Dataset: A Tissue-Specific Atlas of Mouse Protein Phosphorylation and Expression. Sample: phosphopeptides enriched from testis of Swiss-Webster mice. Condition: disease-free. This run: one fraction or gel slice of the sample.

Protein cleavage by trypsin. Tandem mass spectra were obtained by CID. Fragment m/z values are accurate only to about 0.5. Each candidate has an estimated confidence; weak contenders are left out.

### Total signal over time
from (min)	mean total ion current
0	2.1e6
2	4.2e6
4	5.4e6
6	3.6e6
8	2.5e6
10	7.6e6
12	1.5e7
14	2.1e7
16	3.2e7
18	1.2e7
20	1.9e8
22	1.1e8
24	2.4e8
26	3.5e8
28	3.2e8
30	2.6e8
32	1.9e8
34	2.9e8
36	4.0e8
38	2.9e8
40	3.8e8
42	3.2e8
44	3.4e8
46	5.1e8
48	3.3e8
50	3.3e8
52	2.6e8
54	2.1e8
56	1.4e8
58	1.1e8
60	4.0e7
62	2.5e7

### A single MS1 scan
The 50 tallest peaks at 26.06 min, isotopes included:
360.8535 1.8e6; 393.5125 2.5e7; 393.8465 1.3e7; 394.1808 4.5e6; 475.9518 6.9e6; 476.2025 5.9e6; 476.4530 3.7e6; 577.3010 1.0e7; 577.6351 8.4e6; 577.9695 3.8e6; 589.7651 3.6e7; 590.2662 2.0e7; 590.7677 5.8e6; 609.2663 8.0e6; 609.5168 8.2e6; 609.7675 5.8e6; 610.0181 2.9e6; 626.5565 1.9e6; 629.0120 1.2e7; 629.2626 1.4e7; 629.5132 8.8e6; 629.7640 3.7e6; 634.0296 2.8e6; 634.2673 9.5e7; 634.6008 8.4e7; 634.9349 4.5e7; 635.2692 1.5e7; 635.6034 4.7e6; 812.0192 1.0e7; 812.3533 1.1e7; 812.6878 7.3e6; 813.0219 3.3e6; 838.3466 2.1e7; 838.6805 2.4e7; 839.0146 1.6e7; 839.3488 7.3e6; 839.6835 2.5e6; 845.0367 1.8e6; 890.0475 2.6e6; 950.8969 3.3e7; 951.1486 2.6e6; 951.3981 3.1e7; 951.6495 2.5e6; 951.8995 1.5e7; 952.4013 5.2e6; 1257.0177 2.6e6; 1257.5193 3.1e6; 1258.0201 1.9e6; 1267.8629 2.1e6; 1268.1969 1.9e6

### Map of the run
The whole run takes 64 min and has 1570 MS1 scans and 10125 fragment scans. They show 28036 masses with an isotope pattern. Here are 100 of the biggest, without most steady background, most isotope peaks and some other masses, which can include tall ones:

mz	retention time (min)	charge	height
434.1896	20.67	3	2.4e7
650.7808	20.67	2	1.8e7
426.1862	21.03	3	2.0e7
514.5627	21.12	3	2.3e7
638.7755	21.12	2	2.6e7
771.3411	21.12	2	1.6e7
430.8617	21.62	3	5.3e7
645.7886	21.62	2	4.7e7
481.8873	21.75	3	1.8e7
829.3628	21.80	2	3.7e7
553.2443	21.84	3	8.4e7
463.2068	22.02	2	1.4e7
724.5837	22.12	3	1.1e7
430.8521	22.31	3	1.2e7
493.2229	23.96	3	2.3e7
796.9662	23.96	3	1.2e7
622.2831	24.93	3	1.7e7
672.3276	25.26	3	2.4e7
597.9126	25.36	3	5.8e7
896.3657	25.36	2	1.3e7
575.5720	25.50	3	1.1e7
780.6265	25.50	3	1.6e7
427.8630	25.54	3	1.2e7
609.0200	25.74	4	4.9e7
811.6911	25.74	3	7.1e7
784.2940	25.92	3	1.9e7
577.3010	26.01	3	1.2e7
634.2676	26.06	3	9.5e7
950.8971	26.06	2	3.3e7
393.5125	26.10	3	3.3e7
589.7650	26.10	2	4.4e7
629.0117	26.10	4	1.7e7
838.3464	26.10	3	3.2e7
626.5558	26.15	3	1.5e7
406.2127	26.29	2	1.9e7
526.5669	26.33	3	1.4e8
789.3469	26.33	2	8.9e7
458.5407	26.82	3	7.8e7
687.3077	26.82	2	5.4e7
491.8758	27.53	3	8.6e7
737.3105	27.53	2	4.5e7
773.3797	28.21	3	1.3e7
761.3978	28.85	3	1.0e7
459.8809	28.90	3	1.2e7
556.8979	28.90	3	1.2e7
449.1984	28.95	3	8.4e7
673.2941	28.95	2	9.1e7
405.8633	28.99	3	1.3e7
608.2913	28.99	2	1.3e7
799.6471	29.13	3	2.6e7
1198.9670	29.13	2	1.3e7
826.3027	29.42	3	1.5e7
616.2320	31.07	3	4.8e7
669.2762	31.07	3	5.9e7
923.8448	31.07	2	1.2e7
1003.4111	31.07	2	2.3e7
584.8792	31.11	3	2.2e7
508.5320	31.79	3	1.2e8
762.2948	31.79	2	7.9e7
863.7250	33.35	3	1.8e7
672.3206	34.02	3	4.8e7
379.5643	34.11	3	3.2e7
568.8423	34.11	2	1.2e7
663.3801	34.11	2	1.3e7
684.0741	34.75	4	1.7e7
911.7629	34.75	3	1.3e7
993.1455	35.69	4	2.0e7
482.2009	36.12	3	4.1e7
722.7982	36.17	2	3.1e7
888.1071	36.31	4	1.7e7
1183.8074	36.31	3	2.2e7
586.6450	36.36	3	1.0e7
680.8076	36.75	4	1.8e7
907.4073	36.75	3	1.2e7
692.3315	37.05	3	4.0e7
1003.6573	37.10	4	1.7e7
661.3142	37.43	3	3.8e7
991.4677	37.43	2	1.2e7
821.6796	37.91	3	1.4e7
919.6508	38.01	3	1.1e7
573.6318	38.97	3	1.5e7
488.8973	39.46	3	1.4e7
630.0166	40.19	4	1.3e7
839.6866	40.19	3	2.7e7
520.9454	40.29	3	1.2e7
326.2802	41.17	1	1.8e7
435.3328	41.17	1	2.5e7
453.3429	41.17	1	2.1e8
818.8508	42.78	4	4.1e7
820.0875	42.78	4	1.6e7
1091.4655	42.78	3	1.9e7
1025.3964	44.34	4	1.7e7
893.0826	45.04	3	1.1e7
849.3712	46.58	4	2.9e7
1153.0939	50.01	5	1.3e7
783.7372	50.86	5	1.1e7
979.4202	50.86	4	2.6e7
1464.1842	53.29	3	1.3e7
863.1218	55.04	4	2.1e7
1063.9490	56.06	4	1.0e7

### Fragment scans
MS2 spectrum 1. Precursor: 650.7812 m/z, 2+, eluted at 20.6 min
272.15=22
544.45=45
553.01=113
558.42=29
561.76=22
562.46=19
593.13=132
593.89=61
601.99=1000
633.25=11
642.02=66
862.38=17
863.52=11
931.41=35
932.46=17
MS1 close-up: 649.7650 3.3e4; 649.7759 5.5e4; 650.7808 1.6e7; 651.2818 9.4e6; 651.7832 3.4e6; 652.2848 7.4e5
Ion assignments:
- precursor-H3PO4(2+), 601.99
- y9(2+), 593.13
- precursor-H2O(2+), 642.02
- y9-H3PO4(2+), 544.45
Putative peptide: DRS(+79.97)PIRGS(+79.97)PR - 90%

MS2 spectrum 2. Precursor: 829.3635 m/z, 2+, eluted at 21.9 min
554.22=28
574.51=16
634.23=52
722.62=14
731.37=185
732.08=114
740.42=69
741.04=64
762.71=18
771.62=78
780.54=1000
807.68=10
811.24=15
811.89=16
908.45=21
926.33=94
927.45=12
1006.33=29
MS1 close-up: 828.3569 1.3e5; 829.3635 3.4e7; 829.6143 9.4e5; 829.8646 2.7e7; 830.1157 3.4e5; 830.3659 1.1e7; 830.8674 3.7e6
Ion assignments:
- precursor-H3PO4(2+), 780.54
- b6-H3PO4, 731.37
- b5, 732.08
- y9 or b7, 926.33
- b5-H3PO4, 634.23
- y10(2+), 554.22
Putative peptide: ARS(+79.97)RT(+79.97)PPSAPSQSR - 35%; or ARSRT(+79.97)PPS(+79.97)APSQSR - 20%; or ARSRT(+79.97)PPSAPSQS(+79.97)R - 10%; or ARSRT(+79.97)PPSAPS(+79.97)QSR - 10%
The site of the modification is ambiguous.

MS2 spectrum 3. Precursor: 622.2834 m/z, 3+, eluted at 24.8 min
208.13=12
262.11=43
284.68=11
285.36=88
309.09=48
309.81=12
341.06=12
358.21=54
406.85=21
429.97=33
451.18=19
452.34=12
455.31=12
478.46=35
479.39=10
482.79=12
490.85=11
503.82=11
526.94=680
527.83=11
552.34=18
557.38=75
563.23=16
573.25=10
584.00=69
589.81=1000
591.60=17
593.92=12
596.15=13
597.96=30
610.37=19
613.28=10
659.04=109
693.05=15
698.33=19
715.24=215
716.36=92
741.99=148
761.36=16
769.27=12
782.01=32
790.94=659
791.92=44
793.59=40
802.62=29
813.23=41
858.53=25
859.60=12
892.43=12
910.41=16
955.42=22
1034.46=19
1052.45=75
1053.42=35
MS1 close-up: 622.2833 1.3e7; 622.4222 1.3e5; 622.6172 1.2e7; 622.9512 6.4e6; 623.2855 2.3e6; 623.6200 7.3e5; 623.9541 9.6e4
Ion assignments:
- precursor-H3PO4(3+), 589.81
- y10(2+), 526.94
- y14(2+), 790.94
- b6-H3PO4, 715.24
- y14-H3PO4(2+) or y13(2+), 741.99
- y12(2+), 659.04
- b6-H3PO4+i, 716.36
- y10, 1052.45
- b6-H3PO4(2+), 358.21
- y2, 262.11
- b6, 813.23
- y10+i, 1053.42
- y9(2+), 478.46
- y14-H2O(2+), 782.01
- y8, 858.53
- y9, 955.42
- b7-H3PO4(2+), 406.85
- y8+i, 859.60
Putative peptide: RKPS(+79.97)PS(+79.97)PPPPTATESR - 99%

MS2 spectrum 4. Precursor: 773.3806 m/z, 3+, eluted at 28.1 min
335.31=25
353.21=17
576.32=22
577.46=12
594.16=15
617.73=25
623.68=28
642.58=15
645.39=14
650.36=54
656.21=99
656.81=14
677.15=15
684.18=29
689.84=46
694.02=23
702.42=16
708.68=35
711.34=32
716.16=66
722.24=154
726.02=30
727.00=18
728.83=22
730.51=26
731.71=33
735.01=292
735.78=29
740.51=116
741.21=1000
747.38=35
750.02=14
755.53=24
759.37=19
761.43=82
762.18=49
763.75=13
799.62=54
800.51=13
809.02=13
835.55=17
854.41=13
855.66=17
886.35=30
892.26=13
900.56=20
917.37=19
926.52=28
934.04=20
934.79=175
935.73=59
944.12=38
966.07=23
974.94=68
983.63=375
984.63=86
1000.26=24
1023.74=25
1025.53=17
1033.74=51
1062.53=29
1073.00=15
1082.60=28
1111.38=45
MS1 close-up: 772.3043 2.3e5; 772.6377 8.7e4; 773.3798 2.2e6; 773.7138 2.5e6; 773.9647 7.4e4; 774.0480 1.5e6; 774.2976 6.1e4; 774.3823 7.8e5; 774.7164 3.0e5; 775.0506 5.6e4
Ion assignments:
- precursor-H3PO4(3+), 741.21
- y20(2+), 983.63
- y19(2+) or y20-H3PO4(2+), 934.79
- y22(3+), 722.24
- y20(3+), 656.21
- y8, 799.62
- b16-H3PO4(2+), 711.34
- y22(2+), 1082.60
- b23-H3PO4(2+), 1023.74
- y15(2+), 755.53
- b7-H2O, 576.32
- y8+i, 800.51
Putative peptide: PGPTPSGTNVGSSGRS(+79.97)PSKAVAAR - 70%; or PGPTPSGTNVGS(+79.97)SGRSPSKAVAAR - 15%; or PGPTPSGTNVGSS(+79.97)GRSPSKAVAAR - 10%
The site of the modification is ambiguous.

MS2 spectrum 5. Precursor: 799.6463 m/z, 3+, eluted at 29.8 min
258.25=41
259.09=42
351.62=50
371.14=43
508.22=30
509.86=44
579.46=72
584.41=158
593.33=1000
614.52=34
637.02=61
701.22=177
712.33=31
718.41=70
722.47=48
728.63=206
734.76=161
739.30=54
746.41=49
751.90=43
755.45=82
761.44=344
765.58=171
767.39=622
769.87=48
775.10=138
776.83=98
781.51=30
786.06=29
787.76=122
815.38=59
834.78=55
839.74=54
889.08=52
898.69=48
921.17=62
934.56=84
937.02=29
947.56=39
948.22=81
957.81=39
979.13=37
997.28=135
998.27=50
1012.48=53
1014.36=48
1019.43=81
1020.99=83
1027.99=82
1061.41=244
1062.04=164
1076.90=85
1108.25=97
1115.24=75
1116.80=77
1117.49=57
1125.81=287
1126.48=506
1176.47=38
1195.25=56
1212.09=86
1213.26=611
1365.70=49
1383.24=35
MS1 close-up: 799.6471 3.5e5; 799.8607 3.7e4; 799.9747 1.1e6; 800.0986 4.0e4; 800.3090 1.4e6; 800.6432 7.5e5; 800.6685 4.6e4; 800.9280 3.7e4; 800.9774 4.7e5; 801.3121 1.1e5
Ion assignments:
- b10(2+), 593.33
- precursor-H3PO4(3+), 767.39
- b18(2+) or y18-H2O(2+), 1125.81
- b17(2+), 1061.41
- y5, 701.22
- b13(2+), 765.58
- b10-H2O(2+), 584.41
- y7, 997.28
- y8-NH3, 1108.25
- b18-H3PO4(2+), 1076.90
- b16-H3PO4(2+), 948.22
- b11(2+), 637.02
- b17-H3PO4(2+), 1012.48
- y7+i, 998.27
- b3, 371.14
- y2-NH3, 259.09
- y2-H2O, 258.25
- b8(2+), 508.22
Putative peptide: KLEKEEEEGISQES(+79.97)S(+79.97)EEEQ - 85%; or KLEKEEEEGIS(+79.97)QES(+79.97)SEEEQ - 10%
The site of the modification is ambiguous.

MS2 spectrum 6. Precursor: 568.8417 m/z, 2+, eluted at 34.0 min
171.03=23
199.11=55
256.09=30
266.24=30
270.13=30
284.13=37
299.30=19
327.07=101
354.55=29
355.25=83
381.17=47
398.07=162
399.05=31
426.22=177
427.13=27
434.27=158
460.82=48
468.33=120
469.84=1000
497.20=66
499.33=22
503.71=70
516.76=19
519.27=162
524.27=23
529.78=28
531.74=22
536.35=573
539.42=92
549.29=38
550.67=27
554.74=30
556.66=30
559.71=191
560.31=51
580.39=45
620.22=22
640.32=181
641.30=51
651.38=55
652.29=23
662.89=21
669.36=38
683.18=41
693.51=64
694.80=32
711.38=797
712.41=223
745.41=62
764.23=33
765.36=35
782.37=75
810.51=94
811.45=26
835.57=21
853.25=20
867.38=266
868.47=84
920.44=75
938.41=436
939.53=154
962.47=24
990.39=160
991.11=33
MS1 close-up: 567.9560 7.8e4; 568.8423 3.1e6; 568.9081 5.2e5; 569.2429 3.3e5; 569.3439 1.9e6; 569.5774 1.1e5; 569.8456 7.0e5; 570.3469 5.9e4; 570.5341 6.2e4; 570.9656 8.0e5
Ion assignments:
- y10(2+), 469.84
- y7, 711.38
- y10, 938.41
- y9, 867.38
- y7+i, 712.41
- precursor-H2O(2+), 559.71
- y6, 640.32
- b5, 426.22
- a5, 398.07
- y11(2+), 519.27
- b11, 990.39
- y9(2+), 434.27
- y10+i, 939.53
- y4, 468.33
- b4, 327.07
- y8, 810.51
- y5, 539.42
- y9+i, 868.47
- y3, 355.25
- b9, 782.37
- y10-H2O, 920.44
- b6, 497.20
- b8-H2O, 651.38
- b2, 199.11
- b7-H2O, 580.39
- b8, 669.36
- y2, 284.13
- b3, 270.13
- b5+i, 427.13
- y8+i, 811.45
- a2, 171.03
- b8-H2O+i, 652.29
- b10-H2O, 835.57
Putative peptide: VVAGVATALAHK - 99%

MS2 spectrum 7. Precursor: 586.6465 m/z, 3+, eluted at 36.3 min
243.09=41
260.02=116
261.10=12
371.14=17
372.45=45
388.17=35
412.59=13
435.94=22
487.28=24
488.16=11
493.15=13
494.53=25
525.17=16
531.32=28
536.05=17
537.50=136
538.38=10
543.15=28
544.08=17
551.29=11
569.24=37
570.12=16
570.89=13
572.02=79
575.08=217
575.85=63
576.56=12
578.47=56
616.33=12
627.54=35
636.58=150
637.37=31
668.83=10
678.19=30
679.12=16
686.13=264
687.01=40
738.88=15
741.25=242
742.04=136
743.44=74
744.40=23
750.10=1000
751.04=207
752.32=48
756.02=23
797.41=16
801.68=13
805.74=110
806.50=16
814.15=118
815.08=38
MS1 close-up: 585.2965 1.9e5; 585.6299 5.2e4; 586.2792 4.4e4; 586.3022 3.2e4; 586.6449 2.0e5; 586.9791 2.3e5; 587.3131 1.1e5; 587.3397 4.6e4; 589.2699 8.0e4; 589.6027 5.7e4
Ion assignments:
- y13(2+), 750.10
- y12(2+), 686.13
- y13-H2O(2+) or y13-NH3(2+), 741.25
- y11(2+), 636.58
- y14(2+), 814.15
- b2, 260.02
- y10(2+), 572.02
- y6, 743.44
- b2-NH3, 243.09
- b3, 388.17
- b4, 487.28
- y6+i, 744.40
Putative peptide: MQQVEASLQPETLRK - 99%

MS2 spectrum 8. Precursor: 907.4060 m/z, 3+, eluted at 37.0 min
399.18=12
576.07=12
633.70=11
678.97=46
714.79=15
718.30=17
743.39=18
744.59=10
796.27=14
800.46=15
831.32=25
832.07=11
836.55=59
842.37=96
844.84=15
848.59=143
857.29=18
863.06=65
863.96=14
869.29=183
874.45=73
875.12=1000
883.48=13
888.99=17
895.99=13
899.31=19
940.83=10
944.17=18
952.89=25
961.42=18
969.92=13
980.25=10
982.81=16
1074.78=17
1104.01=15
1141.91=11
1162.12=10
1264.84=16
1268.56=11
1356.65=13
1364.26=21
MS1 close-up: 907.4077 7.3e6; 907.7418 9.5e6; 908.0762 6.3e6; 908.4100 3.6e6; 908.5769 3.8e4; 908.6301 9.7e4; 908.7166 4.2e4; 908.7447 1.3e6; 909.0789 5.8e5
Ion assignments:
- precursor-H3PO4(3+), 875.12
- y14(2+), 678.97
- y19(2+), 952.89
- y17(2+), 831.32
- b11, 1364.26
Putative peptide: S(+79.97)RS(+79.97)PLDKDAYAPSSSVVGTSVGSHR - 90%

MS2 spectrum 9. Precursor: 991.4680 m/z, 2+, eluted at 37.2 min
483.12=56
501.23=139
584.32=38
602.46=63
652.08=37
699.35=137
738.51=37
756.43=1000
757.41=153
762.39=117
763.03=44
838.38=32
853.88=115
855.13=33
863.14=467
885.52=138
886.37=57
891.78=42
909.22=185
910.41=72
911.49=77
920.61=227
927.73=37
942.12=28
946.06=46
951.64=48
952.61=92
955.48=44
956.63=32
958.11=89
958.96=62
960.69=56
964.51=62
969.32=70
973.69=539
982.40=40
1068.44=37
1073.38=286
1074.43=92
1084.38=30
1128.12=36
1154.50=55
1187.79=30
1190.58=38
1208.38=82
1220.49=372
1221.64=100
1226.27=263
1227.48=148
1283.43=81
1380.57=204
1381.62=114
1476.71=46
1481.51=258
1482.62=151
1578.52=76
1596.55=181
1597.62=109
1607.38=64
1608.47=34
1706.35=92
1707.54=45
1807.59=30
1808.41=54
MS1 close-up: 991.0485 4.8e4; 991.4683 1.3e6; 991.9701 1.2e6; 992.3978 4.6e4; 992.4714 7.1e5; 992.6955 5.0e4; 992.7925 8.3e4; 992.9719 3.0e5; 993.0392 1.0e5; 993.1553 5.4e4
Ion assignments:
- y7, 756.43
- y15(2+), 863.14
- y11, 1220.49
- y10, 1073.38
- b11, 1226.27
- y13, 1481.51
- y16(2+), 920.61
- y12, 1380.57
- b8, 909.22
- y14, 1596.55
- y7+i, 757.41
- y13+i, 1482.62
- b5, 501.23
- y8, 885.52
- y6, 699.35
- b7, 762.39
- b16(2+) or y15-H2O(2+), 853.88
- y12+i, 1381.62
- y14+i, 1597.62
- y11+i, 1221.64
- y10+i, 1074.43
- b11-H2O, 1208.38
- b12, 1283.43
- y14-H2O, 1578.52
- b8+i, 910.41
- y9-NH3, 969.32
- y8+i, 886.37
- b5-H2O, 483.12
- precursor-H2O(2+), 982.40
- b17, 1807.59
Putative peptide: AADKDTC(+57.02)FSTEGPNLVTR - 99%

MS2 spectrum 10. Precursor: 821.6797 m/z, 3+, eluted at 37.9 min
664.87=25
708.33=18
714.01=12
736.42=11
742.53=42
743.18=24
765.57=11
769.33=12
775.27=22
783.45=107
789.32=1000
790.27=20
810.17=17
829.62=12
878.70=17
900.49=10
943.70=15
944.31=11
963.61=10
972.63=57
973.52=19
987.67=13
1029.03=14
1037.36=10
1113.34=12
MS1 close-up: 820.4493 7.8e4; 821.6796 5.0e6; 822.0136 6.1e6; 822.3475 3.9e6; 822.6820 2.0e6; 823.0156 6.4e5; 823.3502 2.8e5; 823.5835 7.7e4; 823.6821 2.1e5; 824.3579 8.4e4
Ion assignments:
- precursor-H3PO4(3+), 789.32
- y19(2+), 972.63
- y22(3+), 742.53
- b15-H3PO4(2+), 664.87
Putative peptide: AS(+79.97)PALGSGHHDGSGDSLEMSSLDR - 85%

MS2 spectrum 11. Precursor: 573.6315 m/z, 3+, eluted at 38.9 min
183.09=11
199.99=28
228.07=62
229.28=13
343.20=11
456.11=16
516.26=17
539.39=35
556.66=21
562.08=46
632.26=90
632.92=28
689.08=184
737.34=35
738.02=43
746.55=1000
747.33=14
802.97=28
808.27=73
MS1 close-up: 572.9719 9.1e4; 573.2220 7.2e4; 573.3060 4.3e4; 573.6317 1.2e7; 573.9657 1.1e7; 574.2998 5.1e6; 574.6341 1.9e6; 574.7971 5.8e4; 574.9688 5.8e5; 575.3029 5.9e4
Ion assignments:
- y12(2+), 746.55
- y11(2+), 689.08
- y10(2+), 632.26
- b2, 228.07
- y12-H2O(2+), 737.34
- y13(2+), 802.97
- a2, 199.99
- y4, 516.26
- b4, 456.11
- b3, 343.20
Putative peptide: NLDIERPTYTNLNR - 90%

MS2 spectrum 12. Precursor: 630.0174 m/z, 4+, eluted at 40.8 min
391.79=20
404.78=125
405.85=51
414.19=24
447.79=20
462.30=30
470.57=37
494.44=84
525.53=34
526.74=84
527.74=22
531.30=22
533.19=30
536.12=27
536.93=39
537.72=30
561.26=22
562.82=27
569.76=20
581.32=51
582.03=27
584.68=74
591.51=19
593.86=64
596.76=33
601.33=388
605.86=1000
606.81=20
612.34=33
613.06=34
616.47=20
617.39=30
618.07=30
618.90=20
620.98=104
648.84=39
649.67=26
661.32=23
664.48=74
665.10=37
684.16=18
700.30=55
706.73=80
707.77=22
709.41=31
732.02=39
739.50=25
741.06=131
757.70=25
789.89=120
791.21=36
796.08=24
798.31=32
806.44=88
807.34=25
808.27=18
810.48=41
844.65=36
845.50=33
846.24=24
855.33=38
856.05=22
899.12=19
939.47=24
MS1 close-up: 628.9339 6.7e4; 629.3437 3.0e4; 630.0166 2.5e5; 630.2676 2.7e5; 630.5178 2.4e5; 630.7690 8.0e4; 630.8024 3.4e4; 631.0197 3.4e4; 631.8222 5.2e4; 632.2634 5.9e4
Ion assignments:
- precursor-H3PO4(4+), 605.86
- y12-H3PO4(2+), 741.06
- y6(2+), 404.78
- y12(2+), 789.89
- b14-H3PO4(2+), 806.44
- y8(2+), 526.74
- y12-H3PO4(3+), 494.44
- y11(2+), 706.73
- b7, 810.48
- y4, 533.19
- b6, 739.50
- b8, 939.47
- b3, 414.19
- y5, 661.32
Putative peptide: IYHLPDAES(+79.97)DEDEDFKEQTR - 99%

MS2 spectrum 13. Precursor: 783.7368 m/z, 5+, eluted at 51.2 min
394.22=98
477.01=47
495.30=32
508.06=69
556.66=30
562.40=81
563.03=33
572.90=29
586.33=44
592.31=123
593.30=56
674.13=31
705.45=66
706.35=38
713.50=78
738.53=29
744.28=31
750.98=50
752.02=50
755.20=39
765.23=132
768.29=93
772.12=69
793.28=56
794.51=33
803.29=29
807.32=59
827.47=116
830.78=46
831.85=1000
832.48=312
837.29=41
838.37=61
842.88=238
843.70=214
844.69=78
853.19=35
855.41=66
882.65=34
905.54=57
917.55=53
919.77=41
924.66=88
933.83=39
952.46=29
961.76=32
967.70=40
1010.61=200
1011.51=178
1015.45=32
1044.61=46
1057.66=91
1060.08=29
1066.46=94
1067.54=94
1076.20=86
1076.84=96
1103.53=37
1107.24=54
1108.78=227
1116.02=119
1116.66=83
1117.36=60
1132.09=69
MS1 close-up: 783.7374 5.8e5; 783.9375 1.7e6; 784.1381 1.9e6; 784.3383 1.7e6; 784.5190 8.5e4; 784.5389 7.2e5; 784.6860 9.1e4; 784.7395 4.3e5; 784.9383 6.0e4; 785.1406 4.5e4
Ion assignments:
- y13(2+), 842.88
- y27(3+), 1108.78
- b5, 592.31
- b19(2+), 1116.02
- b14(2+), 827.47
- b18(2+), 1066.46
- b7-H2O, 768.29
- y26(3+), 1076.20
- b5+i, 593.30
Putative peptide: AKS(+79.97)PQPPVEEEDEHFDDTVVC(+57.02)LDTYNC(+57.02)DLHFK - 90%

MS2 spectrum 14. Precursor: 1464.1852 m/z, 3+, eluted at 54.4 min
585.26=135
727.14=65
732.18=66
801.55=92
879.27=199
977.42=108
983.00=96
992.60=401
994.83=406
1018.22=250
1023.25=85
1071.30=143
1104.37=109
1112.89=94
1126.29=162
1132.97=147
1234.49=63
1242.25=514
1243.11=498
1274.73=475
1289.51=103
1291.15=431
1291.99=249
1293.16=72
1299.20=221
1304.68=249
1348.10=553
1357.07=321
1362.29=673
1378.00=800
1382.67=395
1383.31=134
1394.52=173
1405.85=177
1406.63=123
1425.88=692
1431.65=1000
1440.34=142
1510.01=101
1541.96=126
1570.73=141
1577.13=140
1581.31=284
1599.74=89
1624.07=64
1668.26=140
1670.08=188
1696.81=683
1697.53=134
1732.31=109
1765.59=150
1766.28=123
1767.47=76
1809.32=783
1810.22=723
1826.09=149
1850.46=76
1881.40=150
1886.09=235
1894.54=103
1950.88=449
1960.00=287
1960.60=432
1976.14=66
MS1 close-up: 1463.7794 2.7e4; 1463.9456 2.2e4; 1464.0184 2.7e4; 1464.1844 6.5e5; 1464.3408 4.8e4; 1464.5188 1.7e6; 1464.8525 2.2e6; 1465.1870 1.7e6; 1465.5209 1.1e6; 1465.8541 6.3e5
Ion assignments:
- precursor-H3PO4(3+), 1431.65
- b16, 1809.32
- b16+i, 1810.22
- b25(2+), 1362.29
- y23(2+), 1348.10
- y22(2+), 1291.15
- b37-H3PO4(3+) or y37-H3PO4(3+), 1382.67
- b34(2+), 1960.00
- b14, 1581.31
- b18(2+), 1018.22
- b24(2+), 1304.68
- y25-H3PO4(2+) or y24(2+), 1405.85
- b31(2+), 1765.59
- y15-NH3, 1881.40
- y32(2+), 1826.09
- y18(2+), 1071.30
- y27(2+), 1577.13
- y13, 1668.26
- y14-NH3, 1766.28
- b33(2+), 1894.54
- b27(2+), 1510.01
- y14-NH3+i, 1767.47
- y6, 732.18
Putative peptide: FSEMMDHMGGDEDVDLPEVDGADDDS(+79.97)QDS(+79.97)DDEKMPDLE - 90%

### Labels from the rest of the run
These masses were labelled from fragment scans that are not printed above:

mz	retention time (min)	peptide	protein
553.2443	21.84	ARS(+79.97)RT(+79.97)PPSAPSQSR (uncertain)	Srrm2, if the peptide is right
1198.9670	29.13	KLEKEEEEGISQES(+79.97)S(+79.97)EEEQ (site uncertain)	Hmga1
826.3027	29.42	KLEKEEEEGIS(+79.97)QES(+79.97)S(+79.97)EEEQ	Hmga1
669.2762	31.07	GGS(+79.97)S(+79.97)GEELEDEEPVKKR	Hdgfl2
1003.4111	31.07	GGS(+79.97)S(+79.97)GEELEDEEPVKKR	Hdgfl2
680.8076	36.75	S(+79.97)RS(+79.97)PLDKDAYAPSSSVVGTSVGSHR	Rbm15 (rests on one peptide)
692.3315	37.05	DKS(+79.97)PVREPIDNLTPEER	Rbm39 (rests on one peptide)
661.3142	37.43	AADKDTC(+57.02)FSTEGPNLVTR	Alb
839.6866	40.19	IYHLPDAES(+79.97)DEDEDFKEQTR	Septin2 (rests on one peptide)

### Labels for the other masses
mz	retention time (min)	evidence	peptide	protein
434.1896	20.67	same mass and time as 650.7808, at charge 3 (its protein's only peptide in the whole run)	DRS(+79.97)PIRGS(+79.97)PR	Ncoa5 (rests on one peptide)
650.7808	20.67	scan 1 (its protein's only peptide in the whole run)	DRS(+79.97)PIRGS(+79.97)PR	Ncoa5 (rests on one peptide)
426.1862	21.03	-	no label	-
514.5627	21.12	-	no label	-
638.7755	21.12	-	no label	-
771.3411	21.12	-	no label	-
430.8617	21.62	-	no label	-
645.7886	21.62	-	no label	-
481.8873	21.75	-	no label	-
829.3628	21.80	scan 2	ARS(+79.97)RT(+79.97)PPSAPSQSR (only a guess)	Srrm2, if the peptide is right
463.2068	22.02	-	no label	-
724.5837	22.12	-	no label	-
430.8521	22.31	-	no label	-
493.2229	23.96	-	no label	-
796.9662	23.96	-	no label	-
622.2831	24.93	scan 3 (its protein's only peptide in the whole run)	RKPS(+79.97)PS(+79.97)PPPPTATESR	Smarcc1 (rests on one peptide)
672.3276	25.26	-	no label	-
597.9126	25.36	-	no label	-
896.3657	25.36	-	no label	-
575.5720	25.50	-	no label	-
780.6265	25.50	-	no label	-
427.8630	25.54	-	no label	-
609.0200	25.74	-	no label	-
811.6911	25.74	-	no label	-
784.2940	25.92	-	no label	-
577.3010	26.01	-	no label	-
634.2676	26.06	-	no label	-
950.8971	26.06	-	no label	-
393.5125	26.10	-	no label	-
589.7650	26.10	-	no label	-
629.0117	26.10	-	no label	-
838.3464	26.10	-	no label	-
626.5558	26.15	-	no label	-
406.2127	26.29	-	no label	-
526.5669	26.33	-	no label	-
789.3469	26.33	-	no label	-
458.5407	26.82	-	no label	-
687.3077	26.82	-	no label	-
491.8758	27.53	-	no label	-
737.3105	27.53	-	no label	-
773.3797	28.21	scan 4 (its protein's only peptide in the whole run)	PGPTPSGTNVGSSGRS(+79.97)PSKAVAAR (site uncertain)	Sec61b (rests on one peptide)
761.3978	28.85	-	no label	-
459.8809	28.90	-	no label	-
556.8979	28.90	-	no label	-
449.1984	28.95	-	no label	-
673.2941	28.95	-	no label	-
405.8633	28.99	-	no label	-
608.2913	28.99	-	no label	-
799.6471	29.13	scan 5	KLEKEEEEGISQES(+79.97)S(+79.97)EEEQ (site uncertain)	Hmga1
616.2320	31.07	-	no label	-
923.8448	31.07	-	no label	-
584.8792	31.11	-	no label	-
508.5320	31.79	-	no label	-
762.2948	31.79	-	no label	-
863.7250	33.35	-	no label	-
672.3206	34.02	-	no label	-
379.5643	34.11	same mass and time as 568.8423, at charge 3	VVAGVATALAHK	Hbb-b1 (or a close relative)
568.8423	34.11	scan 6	VVAGVATALAHK	Hbb-b1 (or a close relative)
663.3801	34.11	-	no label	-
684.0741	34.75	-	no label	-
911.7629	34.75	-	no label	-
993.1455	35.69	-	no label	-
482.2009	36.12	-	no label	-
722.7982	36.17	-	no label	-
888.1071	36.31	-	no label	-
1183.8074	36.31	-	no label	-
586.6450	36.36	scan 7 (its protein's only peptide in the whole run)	MQQVEASLQPETLRK	Serpina3k (or a close relative) (rests on one peptide)
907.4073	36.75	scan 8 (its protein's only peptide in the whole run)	S(+79.97)RS(+79.97)PLDKDAYAPSSSVVGTSVGSHR	Rbm15 (rests on one peptide)
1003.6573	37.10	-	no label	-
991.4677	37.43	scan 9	AADKDTC(+57.02)FSTEGPNLVTR	Alb
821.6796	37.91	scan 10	AS(+79.97)PALGSGHHDGSGDSLEMSSLDR	Tomm70
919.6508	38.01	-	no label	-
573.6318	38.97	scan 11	NLDIERPTYTNLNR	Tuba1a (or a close relative)
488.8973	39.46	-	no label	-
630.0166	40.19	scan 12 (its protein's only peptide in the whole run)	IYHLPDAES(+79.97)DEDEDFKEQTR	Septin2 (rests on one peptide)
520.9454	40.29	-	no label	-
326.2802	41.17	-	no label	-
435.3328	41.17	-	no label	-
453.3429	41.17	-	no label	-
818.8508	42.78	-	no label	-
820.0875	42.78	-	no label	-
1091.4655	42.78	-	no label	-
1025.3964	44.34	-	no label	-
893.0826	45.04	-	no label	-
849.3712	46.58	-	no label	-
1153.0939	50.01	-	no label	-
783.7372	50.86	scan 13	AKS(+79.97)PQPPVEEEDEHFDDTVVC(+57.02)LDTYNC(+57.02)DLHFK	Hnrnpu
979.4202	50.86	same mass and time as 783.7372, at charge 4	AKS(+79.97)PQPPVEEEDEHFDDTVVC(+57.02)LDTYNC(+57.02)DLHFK	Hnrnpu
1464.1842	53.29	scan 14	FSEMMDHMGGDEDVDLPEVDGADDDS(+79.97)QDS(+79.97)DDEKMPDLE	Ptges3
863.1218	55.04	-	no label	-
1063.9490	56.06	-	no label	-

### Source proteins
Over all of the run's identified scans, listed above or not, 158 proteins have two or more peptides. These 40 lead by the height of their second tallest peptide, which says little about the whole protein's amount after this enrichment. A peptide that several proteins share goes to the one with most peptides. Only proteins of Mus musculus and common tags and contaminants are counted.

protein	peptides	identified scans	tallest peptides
Serine/arginine repetitive matrix protein 1 (Srrm1, Q52KI8)	14	32	1.1e7 9.3e6 6.5e6
Hemoglobin subunit beta-1 (Hbb-b1, P02088)	3	4	3.2e7 6.4e6 1.4e6
Heat shock protein HSP 90-alpha (Hsp90aa1, P07901)	6	13	5.3e6 5.0e6 2.3e6
Pre-mRNA-splicing factor 38A (Prpf38a, Q4FK66)	2	6	8.7e6 4.1e6
Serine/arginine repetitive matrix protein 2 (Srrm2, Q8BTI8)	24	33	8.4e7 3.8e6 2.6e6
Heat shock cognate 71 kDa protein (Hspa8, P63017)	5	7	5.1e6 3.6e6 3.0e6
Microfibrillar-associated protein 1A (Mfap1a, C0HKD8)	4	7	1.6e7 3.6e6 1.9e6
Actin, cytoplasmic 2 (Actg1, P63260) (or a close relative)	5	8	7.5e6 3.5e6 7.4e5
Vimentin (Vim, P20152)	4	6	5.8e6 3.5e6 2.4e6
Serotransferrin (Tf, Q921I1)	3	4	5.0e6 3.3e6 8.1e5
Alpha-2-HS-glycoprotein (Ahsg, P29699)	2	2	3.8e6 3.2e6
Peptidyl-prolyl cis-trans isomerase A (Ppia, P17742)	2	5	4.3e6 3.1e6
Serine/threonine-protein kinase PRP4 homolog (Prp4k, Q61136)	4	7	7.8e7 3.0e6 1.5e6
Heterogeneous nuclear ribonucleoprotein U (Hnrnpu, Q8VEK3)	3	16	1.1e7 2.8e6 1.0e6
28 kDa heat- and acid-stable phosphoprotein (Pdap1, Q3UHX2)	4	7	5.3e6 2.8e6 0
Tubulin alpha-1A chain (Tuba1a, P68369) (or a close relative)	3	4	1.5e7 2.7e6 5.8e5
Fructose-bisphosphate aldolase A (Aldoa, P05064)	3	3	2.7e6 2.6e6 2.2e5
Ubiquitin carboxyl-terminal hydrolase isozyme L1 (Uchl1, Q9R0P9)	3	6	2.6e6 2.3e6 3.5e5
Transcription intermediary factor 1-alpha (Trim24, Q64127)	2	3	4.5e6 2.2e6
AP-3 complex subunit delta-1 (Ap3d1, O54774)	3	7	3.1e6 2.1e6 1.6e6
Protein IWS1 homolog (Iws1, Q8C1D8)	3	6	7.7e6 1.9e6 1.1e6
Large ribosomal subunit protein uL18 (Rpl5, P47962)	2	3	2.0e6 1.8e6
Albumin (Alb, P07724)	9	13	3.8e7 1.6e6 1.5e6
Nucleolin (Ncl, P09405)	4	10	1.9e6 1.6e6 3.2e5
PC4 and SFRS1-interacting protein (Psip1, Q99JF8)	4	9	2.3e6 1.6e6 1.8e5
Aldehyde dehydrogenase 1A1 (Aldh1a1, P24549)	4	7	1.6e6 1.3e6 3.8e5
Heat shock-related 70 kDa protein 2 (Hspa2, P17156)	3	5	1.6e6 1.2e6 5.3e5
Endoplasmic reticulum chaperone BiP (Hspa5, P20029)	3	4	3.5e6 1.2e6 9.1e5
L-lactate dehydrogenase C chain (Ldhc, P00342)	2	4	6.9e6 1.2e6
Nucleoside diphosphate kinase A (Nme1, P15532)	3	3	3.3e6 1.2e6 1.7e4
High mobility group protein HMG-I/HMG-Y (Hmga1, P17095)	2	19	2.6e7 1.1e6
Endoplasmin (Hsp90b1, P08113)	5	6	1.2e6 1.1e6 8.4e5
Bcl-2-associated transcription factor 1 (Bclaf1, Q8K019)	5	6	2.7e6 1.1e6 7.1e5
Protein phosphatase inhibitor 2 (Ppp1r2, Q9DCL8)	2	5	3.4e7 1.1e6
Histone H4 (H4c1, P62806)	3	4	1.8e7 1.1e6 2.6e5
Serine and arginine-rich splicing factor 11 (Srsf11, F6RDI8)	3	3	6.3e6 1.1e6 1.4e5
Nuclear ubiquitous casein and cyclin-dependent kinase substrate 1 (Nucks1, Q80XU3)	2	2	3.6e6 1.1e6
Tubulin beta-4B chain (Tubb4b, P68372) (or a close relative)	4	5	7.6e6 1.0e6 8.1e5
Zinc finger Ran-binding domain-containing protein 2 (Zranb2, Q9R020)	2	2	5.3e6 1.0e6
T-complex protein 1 subunit zeta (Cct6a, P80317)	3	5	1.2e6 9.3e5 7.6e5